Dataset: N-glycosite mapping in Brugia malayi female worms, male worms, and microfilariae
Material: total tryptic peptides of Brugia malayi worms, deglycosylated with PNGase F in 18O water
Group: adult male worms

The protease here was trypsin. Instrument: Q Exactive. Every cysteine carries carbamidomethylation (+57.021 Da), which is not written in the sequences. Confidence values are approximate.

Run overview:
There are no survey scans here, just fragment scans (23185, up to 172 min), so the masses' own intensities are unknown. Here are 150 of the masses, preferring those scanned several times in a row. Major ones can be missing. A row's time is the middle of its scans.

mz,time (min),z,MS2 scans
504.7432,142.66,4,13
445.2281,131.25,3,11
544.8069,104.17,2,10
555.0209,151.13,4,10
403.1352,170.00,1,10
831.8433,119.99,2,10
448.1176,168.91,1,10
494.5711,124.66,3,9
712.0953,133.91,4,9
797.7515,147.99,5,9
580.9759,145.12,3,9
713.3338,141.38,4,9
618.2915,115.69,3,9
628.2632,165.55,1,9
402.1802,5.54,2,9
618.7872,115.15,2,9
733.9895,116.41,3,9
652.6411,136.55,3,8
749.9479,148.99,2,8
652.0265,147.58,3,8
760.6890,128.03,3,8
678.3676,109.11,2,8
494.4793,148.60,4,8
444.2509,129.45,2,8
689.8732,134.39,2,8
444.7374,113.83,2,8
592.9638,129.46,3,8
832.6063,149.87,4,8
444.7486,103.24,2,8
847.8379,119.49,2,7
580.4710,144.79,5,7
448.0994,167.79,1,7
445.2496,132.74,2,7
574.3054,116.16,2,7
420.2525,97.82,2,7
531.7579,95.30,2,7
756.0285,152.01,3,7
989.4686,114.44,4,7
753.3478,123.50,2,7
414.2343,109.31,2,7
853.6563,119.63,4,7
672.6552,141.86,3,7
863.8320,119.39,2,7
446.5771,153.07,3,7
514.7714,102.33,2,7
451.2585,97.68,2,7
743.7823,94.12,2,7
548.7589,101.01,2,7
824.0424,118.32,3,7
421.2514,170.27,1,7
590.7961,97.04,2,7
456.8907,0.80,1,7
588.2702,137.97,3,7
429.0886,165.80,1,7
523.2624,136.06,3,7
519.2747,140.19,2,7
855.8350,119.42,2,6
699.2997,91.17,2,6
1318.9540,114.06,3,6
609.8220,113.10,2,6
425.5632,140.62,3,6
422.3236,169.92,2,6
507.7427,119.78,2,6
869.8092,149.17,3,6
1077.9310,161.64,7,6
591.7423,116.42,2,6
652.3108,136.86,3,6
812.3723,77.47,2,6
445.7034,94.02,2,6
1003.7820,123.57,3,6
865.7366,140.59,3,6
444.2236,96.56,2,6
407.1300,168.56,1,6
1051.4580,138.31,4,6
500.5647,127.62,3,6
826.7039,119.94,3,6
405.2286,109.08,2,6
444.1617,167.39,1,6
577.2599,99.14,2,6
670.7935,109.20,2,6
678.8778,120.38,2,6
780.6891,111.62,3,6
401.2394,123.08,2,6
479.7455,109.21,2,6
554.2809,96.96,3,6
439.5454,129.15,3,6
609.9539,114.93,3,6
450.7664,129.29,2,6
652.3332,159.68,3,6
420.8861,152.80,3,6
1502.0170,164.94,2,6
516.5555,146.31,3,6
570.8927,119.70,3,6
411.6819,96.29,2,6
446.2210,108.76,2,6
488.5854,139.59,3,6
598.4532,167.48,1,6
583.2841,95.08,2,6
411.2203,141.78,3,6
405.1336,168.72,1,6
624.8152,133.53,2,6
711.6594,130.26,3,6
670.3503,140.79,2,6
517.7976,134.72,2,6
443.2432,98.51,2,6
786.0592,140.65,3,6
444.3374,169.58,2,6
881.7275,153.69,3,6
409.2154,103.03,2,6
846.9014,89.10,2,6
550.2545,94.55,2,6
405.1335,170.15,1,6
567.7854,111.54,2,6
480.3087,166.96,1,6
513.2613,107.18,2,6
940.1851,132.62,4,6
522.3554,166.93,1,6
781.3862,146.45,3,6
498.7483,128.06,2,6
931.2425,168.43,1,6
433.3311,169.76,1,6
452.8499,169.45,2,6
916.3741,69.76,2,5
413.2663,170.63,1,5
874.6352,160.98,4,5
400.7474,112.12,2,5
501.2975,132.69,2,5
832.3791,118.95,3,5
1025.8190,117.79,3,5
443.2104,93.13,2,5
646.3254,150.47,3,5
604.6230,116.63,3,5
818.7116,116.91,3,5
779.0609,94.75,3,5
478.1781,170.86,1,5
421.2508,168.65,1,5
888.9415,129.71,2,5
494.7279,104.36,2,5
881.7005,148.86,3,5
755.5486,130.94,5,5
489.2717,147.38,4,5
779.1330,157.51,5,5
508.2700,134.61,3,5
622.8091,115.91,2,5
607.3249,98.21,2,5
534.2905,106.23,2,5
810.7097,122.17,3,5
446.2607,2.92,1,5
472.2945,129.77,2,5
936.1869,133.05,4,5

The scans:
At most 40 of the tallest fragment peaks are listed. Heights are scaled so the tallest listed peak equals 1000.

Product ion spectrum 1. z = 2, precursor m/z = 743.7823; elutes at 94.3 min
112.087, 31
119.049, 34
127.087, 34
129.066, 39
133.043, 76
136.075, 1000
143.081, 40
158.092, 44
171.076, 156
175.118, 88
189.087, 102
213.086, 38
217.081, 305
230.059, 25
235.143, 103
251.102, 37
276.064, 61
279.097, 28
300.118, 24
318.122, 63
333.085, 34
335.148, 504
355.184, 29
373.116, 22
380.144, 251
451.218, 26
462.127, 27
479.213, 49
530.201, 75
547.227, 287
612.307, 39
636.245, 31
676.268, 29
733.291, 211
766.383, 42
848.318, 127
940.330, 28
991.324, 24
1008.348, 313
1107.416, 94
Candidates:
1) TDYVCDGEPDCR - almost certain, 99%
From: UNC-52/Perlecan, putative (Bm8494, A0A4E9FES7)
Assigned peaks: 112.09 imm R-NH3; 133.04 imm C(cam); 136.08 imm Y; 158.09 y1-NH3; 175.12 y1; 189.09 a2; 213.09 PD internal; 217.08 b2; 251.10 DY-CO internal; 276.06 CD internal; 279.10 DY internal; 318.12 y2-NH3; 333.09 CDG internal; 335.15 y2; 373.12 PDC internal; 380.14 b3; 451.22 a4; 462.13 CDGE internal; 479.21 b4; 530.20 y4-NH3; 547.23 y4; 676.27 y5; 733.29 y6; 848.32 y7; 940.33 b8; 991.32 y8-NH3; 1008.35 y8; 1107.42 y9

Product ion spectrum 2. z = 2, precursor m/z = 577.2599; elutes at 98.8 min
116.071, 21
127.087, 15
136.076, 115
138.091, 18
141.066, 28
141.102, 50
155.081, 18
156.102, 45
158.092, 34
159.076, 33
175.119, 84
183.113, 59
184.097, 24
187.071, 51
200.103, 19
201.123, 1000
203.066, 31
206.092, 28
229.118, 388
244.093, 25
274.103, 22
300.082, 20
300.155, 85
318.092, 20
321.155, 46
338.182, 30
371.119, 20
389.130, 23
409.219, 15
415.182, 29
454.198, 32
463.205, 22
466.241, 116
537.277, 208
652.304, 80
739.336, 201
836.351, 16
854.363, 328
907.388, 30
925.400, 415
Candidates:
1) DLADSDAGAYR - almost certain, 99%
From: BMA-DIM-1 (bma-dim-1, A0A0K0J5A2)
Assigned peaks: 136.08 imm Y; 158.09 y1-NH3; 159.08 AD-CO internal; 175.12 y1; 187.07 AD internal; 200.10 AGA internal; 201.12 a2; 203.07 DS internal; 229.12 b2; 244.09 DAG internal; 274.10 ADS internal; 300.08 DSD-H2O internal; 300.16 b3; 318.09 DSD internal; 321.16 y2-NH3; 338.18 y2; 389.13 ADSD internal; 409.22 y3; 415.18 b4; 454.20 y9-H2O^2; 463.21 y9^2; 466.24 y4; 537.28 y5; 652.30 y6; 739.34 y7; 836.35 y8-H2O; 854.36 y8; 907.39 y9-H2O; 925.40 y9

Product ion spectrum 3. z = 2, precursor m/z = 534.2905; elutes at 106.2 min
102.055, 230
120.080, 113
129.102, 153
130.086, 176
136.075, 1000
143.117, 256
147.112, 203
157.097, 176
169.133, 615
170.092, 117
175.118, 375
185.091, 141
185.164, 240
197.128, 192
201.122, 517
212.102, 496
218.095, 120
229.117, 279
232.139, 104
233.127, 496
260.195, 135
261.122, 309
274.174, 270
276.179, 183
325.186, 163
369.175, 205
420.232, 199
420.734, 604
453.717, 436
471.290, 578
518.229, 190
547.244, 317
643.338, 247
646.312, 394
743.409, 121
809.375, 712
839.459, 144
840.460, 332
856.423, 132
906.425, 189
Candidates:
1) VEPVGDPNLK - almost certain, 99%
From: Prion-like-, putative (Bma-ketn-1, A0A4E9FQM8)
Assigned peaks: 102.06 imm E; 129.10 y1-H2O; 130.09 y1-NH3; 147.11 y1; 201.12 a2; 229.12 b2; 260.20 y2; 325.19 PNL internal; 369.18 PVGD internal; 420.23 y8^2; 471.29 y4; 643.34 y6; 839.46 y8

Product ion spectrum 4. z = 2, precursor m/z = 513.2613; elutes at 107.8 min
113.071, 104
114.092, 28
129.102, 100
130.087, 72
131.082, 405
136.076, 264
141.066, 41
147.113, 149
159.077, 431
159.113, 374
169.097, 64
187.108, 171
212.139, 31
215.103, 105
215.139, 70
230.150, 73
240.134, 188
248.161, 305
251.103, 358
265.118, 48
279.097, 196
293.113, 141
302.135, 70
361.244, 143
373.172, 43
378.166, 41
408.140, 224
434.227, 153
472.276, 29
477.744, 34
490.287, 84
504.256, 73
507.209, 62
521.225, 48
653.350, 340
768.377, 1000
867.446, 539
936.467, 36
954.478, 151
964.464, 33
Candidates:
1) ASVDYEITK - almost certain, 99%
From: L-lactate dehydrogenase (Bma-ldh-1, A0A0I9N7Y1)
Assigned peaks: 129.10 y1-H2O; 130.09 y1-NH3; 131.08 a2; 136.08 imm Y; 141.07 b2-H2O; 147.11 y1; 159.08 b2; 159.11 SV-CO internal; 169.10 SV-H2O internal; 187.11 SV internal; 215.10 VD internal; 215.14 IT internal; 230.15 a3; 240.13 b3-H2O; 248.16 y2; 251.10 DY-CO internal; 265.12 YE-CO internal; 279.10 DY internal; 293.11 YE internal; 302.14 SVD internal; 361.24 y3; 373.17 b4; 378.17 VDY internal; 408.14 DYE internal; 434.23 y7^2; 472.28 y4-H2O; 477.74 y8^2; 490.29 y4; 504.26 p-H2O^2; 507.21 VDYE internal; 521.23 DYEI internal; 653.35 y5; 768.38 y6; 867.45 y7; 936.47 y8-H2O; 954.48 y8

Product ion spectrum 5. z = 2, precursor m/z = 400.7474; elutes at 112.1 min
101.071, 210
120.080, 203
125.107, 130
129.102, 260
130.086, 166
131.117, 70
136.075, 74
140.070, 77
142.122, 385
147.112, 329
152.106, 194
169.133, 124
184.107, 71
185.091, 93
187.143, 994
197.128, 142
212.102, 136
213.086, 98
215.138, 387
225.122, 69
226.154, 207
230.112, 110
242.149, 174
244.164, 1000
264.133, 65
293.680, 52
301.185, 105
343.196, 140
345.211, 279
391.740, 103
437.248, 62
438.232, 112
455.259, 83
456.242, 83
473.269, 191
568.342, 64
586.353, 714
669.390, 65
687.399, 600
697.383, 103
Candidates:
1) LTIQTPK - almost certain, 99%
From: SHSP domain-containing protein (Bma-hsp-17, A0A4E9FM50)
Assigned peaks: 101.07 imm Q; 129.10 y1-H2O; 130.09 y1-NH3; 147.11 y1; 187.14 a2; 197.13 b2-H2O; 212.10 QT-H2O internal; 215.14 b2; 226.15 y2-H2O; 230.11 QT internal; 242.15 IQ internal; 244.16 y2; 293.68 y5^2; 343.20 TIQ internal; 345.21 y3; 391.74 p-H2O^2; 455.26 y4-H2O; 456.24 y4-NH3; 473.27 y4; 568.34 y5-H2O; 586.35 y5; 669.39 y6-H2O; 687.40 y6

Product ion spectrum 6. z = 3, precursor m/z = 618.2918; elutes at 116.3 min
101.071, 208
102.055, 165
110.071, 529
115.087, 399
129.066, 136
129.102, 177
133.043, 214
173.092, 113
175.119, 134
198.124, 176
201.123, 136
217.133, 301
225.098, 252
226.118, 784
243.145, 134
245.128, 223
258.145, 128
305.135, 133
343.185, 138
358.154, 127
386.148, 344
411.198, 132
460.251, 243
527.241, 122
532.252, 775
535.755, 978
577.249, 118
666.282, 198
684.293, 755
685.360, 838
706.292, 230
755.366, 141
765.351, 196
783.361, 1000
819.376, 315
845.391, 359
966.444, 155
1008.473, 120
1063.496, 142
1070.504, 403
Candidates:
1) HSQTTEVPQCPQGQQK - highly likely, 90%
From: BMA-LET-2 (Bma-let-2, A0A4E9F237)
Assigned peaks: 101.07 imm Q; 102.06 imm E; 110.07 imm H; 129.10 y1-H2O; 133.04 imm C(cam); 198.12 PQ-CO internal; 225.10 b2; 226.12 PQ internal; 258.15 y2-NH3; 343.19 y6^2; 386.15 PQC internal; 411.20 PQGQ internal; 460.25 y4; 527.24 y9-NH3^2; 535.76 y9^2; 666.28 b6-H2O; 684.29 b6; 685.36 y6; 755.37 a7; 765.35 b7-H2O; 783.36 b7; 845.39 y7; 1008.47 b9; 1070.50 y9
Likely co-fragmented peptide: ATPFIECNGAR/2 at m/z 618.30, with 173.09 b2; 175.12 y1; 577.25 y5; 706.29 y6; 819.38 y7; 966.44 y8; 1063.50 y9

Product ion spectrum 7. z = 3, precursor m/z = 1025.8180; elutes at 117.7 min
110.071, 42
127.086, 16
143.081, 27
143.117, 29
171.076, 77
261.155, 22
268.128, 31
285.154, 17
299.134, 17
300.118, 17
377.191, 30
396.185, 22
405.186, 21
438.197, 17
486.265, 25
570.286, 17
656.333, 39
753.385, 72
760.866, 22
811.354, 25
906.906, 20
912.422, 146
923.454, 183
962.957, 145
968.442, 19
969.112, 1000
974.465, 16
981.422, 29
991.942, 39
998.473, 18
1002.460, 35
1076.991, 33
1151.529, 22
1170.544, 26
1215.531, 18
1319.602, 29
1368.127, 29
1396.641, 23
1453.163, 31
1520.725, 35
Candidates:
1) GLP[+15.9949]GPP[+15.9949]GQSGEAAPP[+15.9949]GHP[+15.9949]GEQGIP[+15.9949]GPP[+15.9949]GPQGGK - less likely, 35%
2) none of these - more likely than not, 65%
From: Bm8043 (Bm8043, A0A0K0JUL3), if the peptide is right
Assigned peaks: 110.07 imm H; 143.12 a2; 261.16 y3; 268.13 P[+15.9949]GP internal; 299.13 P[+15.9949]GQ internal; 300.12 P[+15.9949]GE internal; 396.19 PP[+15.9949]GQ internal; 405.19 PP[+15.9949]GH internal; 438.20 P[+15.9949]GPP[+15.9949]G internal; 486.27 y5; 656.33 y7; 753.39 y8; 760.87 y16^2; 923.45 y10; 962.96 y20^2; 969.11 y31^3; 991.94 b21^2; 998.47 y21^2; 1076.99 b23^2; 1151.53 b13; 1170.54 y25^2; 1319.60 y28^2; 1368.13 y29^2; 1396.64 y30^2; 1453.16 y31^2; 1520.73 y16

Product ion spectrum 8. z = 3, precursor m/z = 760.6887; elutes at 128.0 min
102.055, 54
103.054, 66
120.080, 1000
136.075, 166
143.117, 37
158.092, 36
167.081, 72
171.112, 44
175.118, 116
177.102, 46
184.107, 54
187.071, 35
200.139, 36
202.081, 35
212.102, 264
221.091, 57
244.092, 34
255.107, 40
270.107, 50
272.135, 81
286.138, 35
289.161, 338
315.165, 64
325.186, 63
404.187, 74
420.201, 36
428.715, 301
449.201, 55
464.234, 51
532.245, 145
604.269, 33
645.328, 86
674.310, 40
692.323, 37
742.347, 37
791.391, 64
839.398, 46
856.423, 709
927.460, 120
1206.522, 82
Candidates:
1) YGLDATAVGDEGGFAPNIQDNR - almost certain, 99%
From: Enolase (Bma-enol-1.2, A0A4E9FFQ5)
Assigned peaks: 102.06 imm E; 120.08 imm F; 136.08 imm Y; 143.12 GL-CO internal; 158.09 y1-NH3; 171.11 GL internal; 175.12 y1; 184.11 PN-CO internal; 187.07 DA internal; 212.10 PN internal; 221.09 b2; 244.09 QD internal; 272.14 y2-NH3; 286.14 GLD internal; 289.16 y2; 325.19 PNI internal; 404.19 y3; 420.20 y7-NH3^2; 428.72 y7^2; 449.20 b4; 464.23 y8^2; 532.25 y4; 645.33 y5; 674.31 b7-H2O; 692.32 b7; 742.35 y6-NH3; 791.39 b8; 839.40 y7-NH3; 856.42 y7; 927.46 y8; 1206.52 b13

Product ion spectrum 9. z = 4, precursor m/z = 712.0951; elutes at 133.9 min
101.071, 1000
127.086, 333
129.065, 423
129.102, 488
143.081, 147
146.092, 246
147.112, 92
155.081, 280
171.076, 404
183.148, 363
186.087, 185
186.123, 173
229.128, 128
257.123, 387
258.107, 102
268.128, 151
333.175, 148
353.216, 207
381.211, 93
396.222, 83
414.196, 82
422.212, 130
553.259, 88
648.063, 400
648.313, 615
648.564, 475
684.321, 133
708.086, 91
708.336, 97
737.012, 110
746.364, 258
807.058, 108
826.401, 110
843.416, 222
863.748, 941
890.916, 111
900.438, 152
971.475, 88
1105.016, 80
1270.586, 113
Candidates:
1) AGQP[+15.9949]GPIGDAGKP[+15.9949]GSVGPP[+15.9949]GEAGPP[+15.9949]GKDGEK - less likely, 35%
2) none of these - more likely than not, 65%
From: Bm1714 (Bm1714, A0A0K0J2R7), if the peptide is right
Assigned peaks: 101.07 a2; 127.09 GP-CO internal; 129.07 b2; 129.10 y1-H2O; 143.08 P[+15.9949]G-CO internal; 147.11 y1; 155.08 GP internal; 171.08 P[+15.9949]G internal; 186.09 GQ internal; 186.12 GK internal; 229.13 a3; 257.12 b3; 258.11 P[+15.9949]GS internal; 268.13 P[+15.9949]GP internal; 333.18 y3; 381.21 P[+15.9949]GPI internal; 396.22 PP[+15.9949]GK internal; 414.20 P[+15.9949]GKD internal; 422.21 y8^2; 553.26 P[+15.9949]GPIGD internal; 648.06 y28^4; 648.31 y28^4+i; 648.56 y28^4+2i; 684.32 y14^2; 737.01 y24^3; 746.36 y7; 807.06 y26^3; 843.42 y8; 863.75 y28^3; 890.92 y19^2; 900.44 y9; 971.48 y10; 1105.02 y24^2; 1270.59 y13

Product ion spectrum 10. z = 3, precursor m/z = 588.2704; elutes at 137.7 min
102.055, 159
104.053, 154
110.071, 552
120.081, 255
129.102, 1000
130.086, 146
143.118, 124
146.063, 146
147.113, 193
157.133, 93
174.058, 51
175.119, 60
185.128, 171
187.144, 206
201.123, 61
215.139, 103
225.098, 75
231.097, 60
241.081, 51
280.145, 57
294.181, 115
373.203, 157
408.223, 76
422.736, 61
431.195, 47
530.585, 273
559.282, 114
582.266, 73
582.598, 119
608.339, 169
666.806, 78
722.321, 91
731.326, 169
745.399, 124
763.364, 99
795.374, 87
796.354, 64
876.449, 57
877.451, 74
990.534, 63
Candidates:
1) [+42.0106]-MKEEDDEVHSINFK - almost certain, 99%
From: Pyruvate kinase (Bma-pyk-1, A0A0K0JAY7)
Assigned peaks: 102.06 imm E; 104.05 imm M; 110.07 imm H; 120.08 imm F; 129.10 y1-H2O; 130.09 y1-NH3; 146.06 a1; 147.11 y1; 174.06 b1; 201.12 SI internal; 225.10 HS internal; 294.18 y2; 373.20 y6^2; 408.22 y3; 422.74 y7^2; 431.20 b3; 530.59 y13^3; 582.27 p-H2O^3; 582.60 p-NH3^3; 608.34 y5; 666.81 y11^2; 722.32 y12-H2O^2; 731.33 y12^2; 745.40 y6; 795.37 y13^2

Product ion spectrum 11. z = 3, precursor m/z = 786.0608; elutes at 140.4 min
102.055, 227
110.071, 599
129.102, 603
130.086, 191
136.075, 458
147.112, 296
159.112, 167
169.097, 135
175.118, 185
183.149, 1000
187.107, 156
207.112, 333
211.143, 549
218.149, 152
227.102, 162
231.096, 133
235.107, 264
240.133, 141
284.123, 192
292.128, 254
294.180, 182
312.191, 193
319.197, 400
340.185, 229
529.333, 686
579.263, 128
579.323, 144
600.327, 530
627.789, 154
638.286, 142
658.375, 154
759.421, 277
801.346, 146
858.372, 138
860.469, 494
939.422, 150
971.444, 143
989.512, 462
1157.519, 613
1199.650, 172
Candidates:
1) VSAENHYGIGEPLETTEPITAK - almost certain, 99%
From: non-specific serine/threonine protein kinase (bma-unc-22, A0A0K0JSP5)
Assigned peaks: 102.06 imm E; 110.07 imm H; 129.10 y1-H2O; 130.09 y1-NH3; 136.08 imm Y; 147.11 y1; 159.11 a2; 169.10 b2-H2O; 183.15 PL-CO internal; 187.11 b2; 211.14 PL internal; 218.15 y2; 227.10 EP internal; 231.10 ET internal; 240.13 b3-H2O; 284.12 GEP internal; 294.18 PIT-H2O internal; 312.19 PIT internal; 319.20 y3; 340.19 EPL internal; 529.33 y5; 579.26 b11^2; 600.33 y11^2; 627.79 b12^2; 638.29 b6; 658.38 y6; 759.42 y7; 801.35 b7; 858.37 b8; 860.47 y8; 989.51 y9; 1157.52 b11; 1199.65 y11

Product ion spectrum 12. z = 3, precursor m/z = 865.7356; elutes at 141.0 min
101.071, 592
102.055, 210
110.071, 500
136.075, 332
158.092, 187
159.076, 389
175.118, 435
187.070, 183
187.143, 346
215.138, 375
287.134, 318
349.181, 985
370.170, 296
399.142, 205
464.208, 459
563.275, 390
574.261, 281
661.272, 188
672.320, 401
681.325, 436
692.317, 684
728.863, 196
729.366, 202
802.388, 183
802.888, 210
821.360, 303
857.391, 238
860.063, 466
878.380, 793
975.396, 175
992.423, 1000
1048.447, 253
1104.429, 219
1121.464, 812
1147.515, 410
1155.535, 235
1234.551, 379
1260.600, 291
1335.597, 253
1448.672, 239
Candidates:
1) TGQTVTCHYVLTLENGEEVDSSR - almost certain, 99%
From: peptidylprolyl isomerase (Bm13740, A0A4E9FIY6)
Assigned peaks: 101.07 imm Q; 102.06 imm E; 110.07 imm H; 136.08 imm Y; 158.09 y1-NH3; 159.08 b2; 175.12 y1; 187.07 GE internal; 187.14 LT-CO internal; 215.14 LT internal; 287.13 b3; 349.18 y3; 370.17 b4-H2O; 399.14 TCH internal; 464.21 y4; 563.28 y5; 574.26 b10^2; 672.32 b12-H2O^2; 681.33 b12^2; 692.32 y6; 728.86 b13-H2O^2; 729.37 b13-H2O^2+i; 802.39 b14^2; 802.89 b14^2+i; 821.36 y7; 860.06 p-NH3^3; 878.38 y8; 975.40 y9-NH3; 992.42 y9; 1048.45 b9; 1104.43 y10-NH3; 1121.46 y10; 1147.52 b10; 1234.55 y11; 1260.60 b11; 1335.60 y12; 1448.67 y13

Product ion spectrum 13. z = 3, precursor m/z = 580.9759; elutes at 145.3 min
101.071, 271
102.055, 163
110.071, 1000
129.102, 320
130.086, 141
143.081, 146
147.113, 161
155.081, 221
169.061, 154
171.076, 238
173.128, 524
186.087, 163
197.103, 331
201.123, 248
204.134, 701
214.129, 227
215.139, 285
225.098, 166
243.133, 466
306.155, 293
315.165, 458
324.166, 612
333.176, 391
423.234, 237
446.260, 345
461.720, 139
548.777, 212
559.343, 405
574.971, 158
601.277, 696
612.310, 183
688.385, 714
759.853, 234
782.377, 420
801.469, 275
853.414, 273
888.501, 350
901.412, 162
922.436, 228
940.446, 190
Candidates:
1) VSHVSTGGGASLELLEGK - almost certain, 99%
From: Phosphoglycerate kinase (bma-pgk-1, A0A0H5S3P5)
Assigned peaks: 102.06 imm E; 110.07 imm H; 129.10 y1-H2O; 130.09 y1-NH3; 147.11 y1; 173.13 SL-CO internal; 186.09 GGA internal; 197.10 SH-CO internal; 201.12 SL internal; 204.13 y2; 215.14 LE-CO internal; 225.10 SH internal; 243.13 LE internal; 315.17 y3-H2O; 324.17 b3; 333.18 y3; 423.23 b4; 446.26 y4; 461.72 b11-H2O^2; 559.34 y5; 574.97 p-H2O^3; 688.39 y6; 782.38 b9; 801.47 y7; 853.41 b10; 888.50 y8; 922.44 b11-H2O; 940.45 b11

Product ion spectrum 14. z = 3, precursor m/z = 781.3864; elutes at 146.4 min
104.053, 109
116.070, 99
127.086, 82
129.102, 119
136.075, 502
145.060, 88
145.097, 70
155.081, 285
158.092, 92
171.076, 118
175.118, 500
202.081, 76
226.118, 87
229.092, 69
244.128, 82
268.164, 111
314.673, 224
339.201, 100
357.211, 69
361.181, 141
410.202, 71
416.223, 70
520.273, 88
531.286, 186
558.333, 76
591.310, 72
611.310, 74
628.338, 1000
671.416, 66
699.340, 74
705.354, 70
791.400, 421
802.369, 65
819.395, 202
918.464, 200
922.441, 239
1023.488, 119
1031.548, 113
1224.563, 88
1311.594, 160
Candidates:
1) KDLYANNVLSGGSTMYPGIADR - almost certain, 99%
From: a variant or close relative of Actin 1, putative (Bm9237, A0A1P6C3D2)
Assigned peaks: 104.05 imm M; 127.09 PG-CO internal; 136.08 imm Y; 145.06 SG internal; 155.08 PG internal; 158.09 y1-NH3; 175.12 y1; 202.08 SGG internal; 226.12 b2-H2O; 229.09 NN internal; 244.13 b2; 268.16 PGI internal; 314.67 y6^2; 339.20 b3-H2O; 357.21 b3; 361.18 y3; 410.20 b7^2; 520.27 b4; 531.29 y5; 591.31 b5; 611.31 y6-NH3; 628.34 y6; 705.35 b6; 791.40 y7; 802.37 b7-NH3; 819.40 b7; 918.46 b8; 922.44 y8; 1023.49 y9; 1031.55 b9; 1224.56 y12; 1311.59 y13

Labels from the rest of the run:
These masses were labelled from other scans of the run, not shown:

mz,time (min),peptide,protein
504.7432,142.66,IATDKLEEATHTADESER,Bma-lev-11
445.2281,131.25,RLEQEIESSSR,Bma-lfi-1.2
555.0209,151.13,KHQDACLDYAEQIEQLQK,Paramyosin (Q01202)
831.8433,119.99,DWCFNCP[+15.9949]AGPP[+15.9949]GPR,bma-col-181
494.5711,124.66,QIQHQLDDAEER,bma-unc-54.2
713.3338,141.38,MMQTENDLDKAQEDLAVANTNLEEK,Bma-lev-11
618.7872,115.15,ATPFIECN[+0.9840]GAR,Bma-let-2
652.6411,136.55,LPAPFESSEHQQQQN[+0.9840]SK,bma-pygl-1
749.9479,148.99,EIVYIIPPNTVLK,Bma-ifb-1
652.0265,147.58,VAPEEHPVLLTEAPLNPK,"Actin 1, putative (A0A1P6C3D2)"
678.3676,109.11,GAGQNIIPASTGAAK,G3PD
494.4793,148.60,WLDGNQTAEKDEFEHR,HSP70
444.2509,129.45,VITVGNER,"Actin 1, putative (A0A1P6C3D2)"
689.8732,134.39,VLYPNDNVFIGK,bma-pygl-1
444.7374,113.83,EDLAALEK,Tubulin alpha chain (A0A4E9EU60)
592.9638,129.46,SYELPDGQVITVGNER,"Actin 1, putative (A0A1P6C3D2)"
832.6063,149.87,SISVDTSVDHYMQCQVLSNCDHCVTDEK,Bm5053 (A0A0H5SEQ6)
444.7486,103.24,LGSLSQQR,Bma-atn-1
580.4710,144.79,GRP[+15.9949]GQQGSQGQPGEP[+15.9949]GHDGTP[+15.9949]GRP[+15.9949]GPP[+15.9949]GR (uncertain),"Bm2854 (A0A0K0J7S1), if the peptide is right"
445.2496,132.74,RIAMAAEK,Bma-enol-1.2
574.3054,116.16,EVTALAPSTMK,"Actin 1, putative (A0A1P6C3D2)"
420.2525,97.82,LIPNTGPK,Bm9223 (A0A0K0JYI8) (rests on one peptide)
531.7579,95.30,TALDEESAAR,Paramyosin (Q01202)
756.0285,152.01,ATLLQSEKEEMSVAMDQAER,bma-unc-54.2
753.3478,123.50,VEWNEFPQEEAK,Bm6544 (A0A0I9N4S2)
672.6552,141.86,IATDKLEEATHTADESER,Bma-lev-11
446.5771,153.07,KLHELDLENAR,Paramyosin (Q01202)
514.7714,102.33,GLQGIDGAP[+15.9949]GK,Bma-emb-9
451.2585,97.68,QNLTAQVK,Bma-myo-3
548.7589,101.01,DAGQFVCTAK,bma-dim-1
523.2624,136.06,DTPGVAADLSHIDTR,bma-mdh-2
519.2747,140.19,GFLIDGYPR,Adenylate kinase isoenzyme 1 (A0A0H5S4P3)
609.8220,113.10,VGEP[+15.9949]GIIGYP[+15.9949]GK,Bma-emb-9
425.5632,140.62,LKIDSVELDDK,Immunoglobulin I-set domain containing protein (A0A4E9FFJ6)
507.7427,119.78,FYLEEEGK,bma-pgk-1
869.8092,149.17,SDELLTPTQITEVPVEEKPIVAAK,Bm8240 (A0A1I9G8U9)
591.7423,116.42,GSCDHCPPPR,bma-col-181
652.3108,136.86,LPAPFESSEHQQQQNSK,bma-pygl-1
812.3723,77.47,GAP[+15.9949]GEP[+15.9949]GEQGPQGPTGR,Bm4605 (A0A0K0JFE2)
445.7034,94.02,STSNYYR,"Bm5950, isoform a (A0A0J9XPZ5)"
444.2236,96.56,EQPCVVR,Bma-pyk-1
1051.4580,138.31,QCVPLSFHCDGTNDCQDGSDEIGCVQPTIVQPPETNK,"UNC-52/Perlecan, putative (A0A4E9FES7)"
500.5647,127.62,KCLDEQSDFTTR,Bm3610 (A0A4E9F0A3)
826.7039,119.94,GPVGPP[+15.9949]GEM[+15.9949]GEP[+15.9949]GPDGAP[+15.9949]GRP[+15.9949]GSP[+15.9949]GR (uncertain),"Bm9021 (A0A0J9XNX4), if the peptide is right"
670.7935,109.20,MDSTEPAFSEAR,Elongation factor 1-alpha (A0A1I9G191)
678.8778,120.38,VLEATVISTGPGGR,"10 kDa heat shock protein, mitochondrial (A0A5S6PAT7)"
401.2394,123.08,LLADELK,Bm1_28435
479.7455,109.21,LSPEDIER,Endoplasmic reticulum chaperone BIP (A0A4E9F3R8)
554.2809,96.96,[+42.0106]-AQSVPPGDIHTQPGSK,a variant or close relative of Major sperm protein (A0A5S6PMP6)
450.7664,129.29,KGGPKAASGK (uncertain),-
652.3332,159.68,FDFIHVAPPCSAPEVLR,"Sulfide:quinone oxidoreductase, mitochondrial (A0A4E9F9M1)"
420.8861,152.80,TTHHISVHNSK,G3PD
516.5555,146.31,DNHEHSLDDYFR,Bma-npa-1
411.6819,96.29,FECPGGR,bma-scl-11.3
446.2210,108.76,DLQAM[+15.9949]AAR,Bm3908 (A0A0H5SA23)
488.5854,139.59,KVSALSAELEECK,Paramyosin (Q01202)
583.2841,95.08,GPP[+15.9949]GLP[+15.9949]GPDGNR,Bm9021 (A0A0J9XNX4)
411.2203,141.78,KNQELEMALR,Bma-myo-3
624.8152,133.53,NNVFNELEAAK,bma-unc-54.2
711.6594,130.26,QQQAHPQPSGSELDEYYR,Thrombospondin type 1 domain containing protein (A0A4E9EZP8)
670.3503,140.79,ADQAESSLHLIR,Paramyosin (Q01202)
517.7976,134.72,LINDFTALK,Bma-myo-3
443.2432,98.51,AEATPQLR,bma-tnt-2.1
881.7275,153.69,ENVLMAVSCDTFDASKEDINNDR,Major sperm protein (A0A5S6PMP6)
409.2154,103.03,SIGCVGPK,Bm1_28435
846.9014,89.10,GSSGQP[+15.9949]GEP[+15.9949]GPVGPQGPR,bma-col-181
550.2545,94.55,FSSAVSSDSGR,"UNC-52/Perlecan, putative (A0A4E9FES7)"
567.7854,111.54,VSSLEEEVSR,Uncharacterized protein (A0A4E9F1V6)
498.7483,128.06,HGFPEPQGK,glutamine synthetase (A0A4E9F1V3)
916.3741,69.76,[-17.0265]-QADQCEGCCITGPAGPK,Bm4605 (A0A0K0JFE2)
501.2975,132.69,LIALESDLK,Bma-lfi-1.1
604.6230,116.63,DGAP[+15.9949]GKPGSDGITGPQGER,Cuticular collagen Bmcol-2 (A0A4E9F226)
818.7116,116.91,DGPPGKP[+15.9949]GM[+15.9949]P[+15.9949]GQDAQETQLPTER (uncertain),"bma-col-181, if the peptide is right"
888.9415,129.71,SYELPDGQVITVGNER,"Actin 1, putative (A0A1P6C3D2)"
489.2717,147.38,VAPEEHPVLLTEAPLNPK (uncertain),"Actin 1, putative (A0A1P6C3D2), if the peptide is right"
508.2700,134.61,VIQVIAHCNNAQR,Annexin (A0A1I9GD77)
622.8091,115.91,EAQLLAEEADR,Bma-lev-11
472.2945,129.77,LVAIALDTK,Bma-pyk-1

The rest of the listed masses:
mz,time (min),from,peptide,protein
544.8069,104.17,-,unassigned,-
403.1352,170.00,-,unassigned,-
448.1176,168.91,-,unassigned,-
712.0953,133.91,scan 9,AGQP[+15.9949]GPIGDAGKP[+15.9949]GSVGPP[+15.9949]GEAGPP[+15.9949]GKDGEK (only a guess),"Bm1714 (A0A0K0J2R7), if the peptide is right"
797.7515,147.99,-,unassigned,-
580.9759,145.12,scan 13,VSHVSTGGGASLELLEGK,bma-pgk-1
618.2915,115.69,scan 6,HSQTTEVPQCPQGQQK,Bma-let-2
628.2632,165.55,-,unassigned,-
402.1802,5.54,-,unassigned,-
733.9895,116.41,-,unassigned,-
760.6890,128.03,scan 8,YGLDATAVGDEGGFAPNIQDNR,Bma-enol-1.2
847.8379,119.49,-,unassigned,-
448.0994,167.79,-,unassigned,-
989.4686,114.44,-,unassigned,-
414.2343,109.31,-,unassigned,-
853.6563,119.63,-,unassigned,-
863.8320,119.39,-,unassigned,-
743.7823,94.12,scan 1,TDYVCDGEPDCR,"UNC-52/Perlecan, putative (A0A4E9FES7)"
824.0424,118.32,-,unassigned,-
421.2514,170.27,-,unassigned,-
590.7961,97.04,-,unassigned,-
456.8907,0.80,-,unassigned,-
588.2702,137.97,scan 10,[+42.0106]-MKEEDDEVHSINFK,Bma-pyk-1
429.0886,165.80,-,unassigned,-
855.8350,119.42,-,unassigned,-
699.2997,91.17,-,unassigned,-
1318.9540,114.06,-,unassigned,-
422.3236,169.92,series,"likely an ethoxylated polymer, one of a series 44.026 Da apart in neutral mass",-
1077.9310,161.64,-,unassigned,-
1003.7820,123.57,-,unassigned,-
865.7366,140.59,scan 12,TGQTVTCHYVLTLENGEEVDSSR,peptidylprolyl isomerase (A0A4E9FIY6)
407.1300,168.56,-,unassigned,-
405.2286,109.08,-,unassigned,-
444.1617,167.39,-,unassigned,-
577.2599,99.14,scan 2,DLADSDAGAYR,bma-dim-1
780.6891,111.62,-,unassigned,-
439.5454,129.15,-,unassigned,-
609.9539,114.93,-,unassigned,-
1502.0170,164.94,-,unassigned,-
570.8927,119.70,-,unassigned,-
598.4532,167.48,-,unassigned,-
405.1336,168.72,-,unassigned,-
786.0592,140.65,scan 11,VSAENHYGIGEPLETTEPITAK,bma-unc-22
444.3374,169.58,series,"likely an ethoxylated polymer, one of a series 44.026 Da apart in neutral mass",-
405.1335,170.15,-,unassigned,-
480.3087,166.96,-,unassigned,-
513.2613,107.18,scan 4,ASVDYEITK,Bma-ldh-1
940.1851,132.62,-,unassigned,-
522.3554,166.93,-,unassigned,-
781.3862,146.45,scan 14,KDLYANNVLSGGSTMYPGIADR,"a variant or close relative of Actin 1, putative (A0A1P6C3D2)"
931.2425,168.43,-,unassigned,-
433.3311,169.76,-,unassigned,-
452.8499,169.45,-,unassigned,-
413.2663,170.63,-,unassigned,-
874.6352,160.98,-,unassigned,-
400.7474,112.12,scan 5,LTIQTPK,Bma-hsp-17
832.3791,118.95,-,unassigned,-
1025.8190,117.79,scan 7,GLP[+15.9949]GPP[+15.9949]GQSGEAAPP[+15.9949]GHP[+15.9949]GEQGIP[+15.9949]GPP[+15.9949]GPQGGK (only a guess),"Bm8043 (A0A0K0JUL3), if the peptide is right"
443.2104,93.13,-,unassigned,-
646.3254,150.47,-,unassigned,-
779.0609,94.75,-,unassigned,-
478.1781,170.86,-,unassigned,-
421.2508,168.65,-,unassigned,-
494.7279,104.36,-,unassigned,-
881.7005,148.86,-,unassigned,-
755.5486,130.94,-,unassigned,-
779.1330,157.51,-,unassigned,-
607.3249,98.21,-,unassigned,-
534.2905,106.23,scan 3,VEPVGDPNLK,Bma-ketn-1
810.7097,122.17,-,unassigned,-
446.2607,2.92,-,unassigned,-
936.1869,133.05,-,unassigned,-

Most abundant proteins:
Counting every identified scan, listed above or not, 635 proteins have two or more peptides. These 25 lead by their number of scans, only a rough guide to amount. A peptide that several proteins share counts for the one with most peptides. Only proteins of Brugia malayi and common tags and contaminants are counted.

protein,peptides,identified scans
"BMA-MYO-3 (Bma-myo-3, A0A1P6BIP7)",129,435
"BMA-UNC-54 (bma-unc-54.2, A0A0K0JD94)",125,399
"Myosin heavy chain B (MHC B), putative (Bm3307, A0A4E9FJB5)",105,316
"UNC-52/Perlecan, putative (Bm8494, A0A4E9FES7)",116,314
"Actin 1, putative (Bm9237, A0A1P6C3D2)",39,216
Paramyosin (Q01202),69,206
"Prion-like-, putative (Bma-ketn-1, A0A4E9FQM8)",113,202
"Major antigen, putative (Bma-lfi-1.1, A0A4E9FCT2)",96,182
"non-specific serine/threonine protein kinase (bma-unc-22, A0A0K0JSP5)",120,175
"Major antigen (Bma-lfi-1.2, A0A4E9EQ38)",90,166
"BMA-UNC-87, isoform b (Bma-unc-87, A0A5S6PJF5)",32,151
"Immunoglobulin I-set domain containing protein (Bm2092, A0A4E9FFJ6)",108,137
Major sperm protein (A0A5S6PMP6),26,137
"Bm4284, isoform b (bma-tnt-2.1, A0A0H5S7W2)",36,112
"BMA-IFB-1, isoform c (Bma-ifb-1, A0A1P6BX56)",44,108
"BMA-LEV-11, isoform e (Bma-lev-11, A0A0J9YBS9)",22,107
"Heat shock 70 kDa protein (HSP70, P27541)",27,90
"Uncharacterized protein (Bm12386, A0A4E9F1V6)",48,84
"Bm3908 (Bm3908, A0A0H5SA23)",31,82
"Fructose-bisphosphate aldolase (bma-aldo-1, A0A0H5S7G0)",20,77
"Enolase (Bma-enol-1.2, A0A4E9FFQ5)",21,76
"Phosphoglycerate kinase (bma-pgk-1, A0A0H5S3P5)",27,75
"Bm5950, isoform a (Bm5950, A0A0J9XPZ5)",41,73
"Fibronectin type III domain containing protein (Bm4801, A0A7I4KJM1)",56,71
"BMA-DIM-1 (bma-dim-1, A0A0K0J5A2)",24,70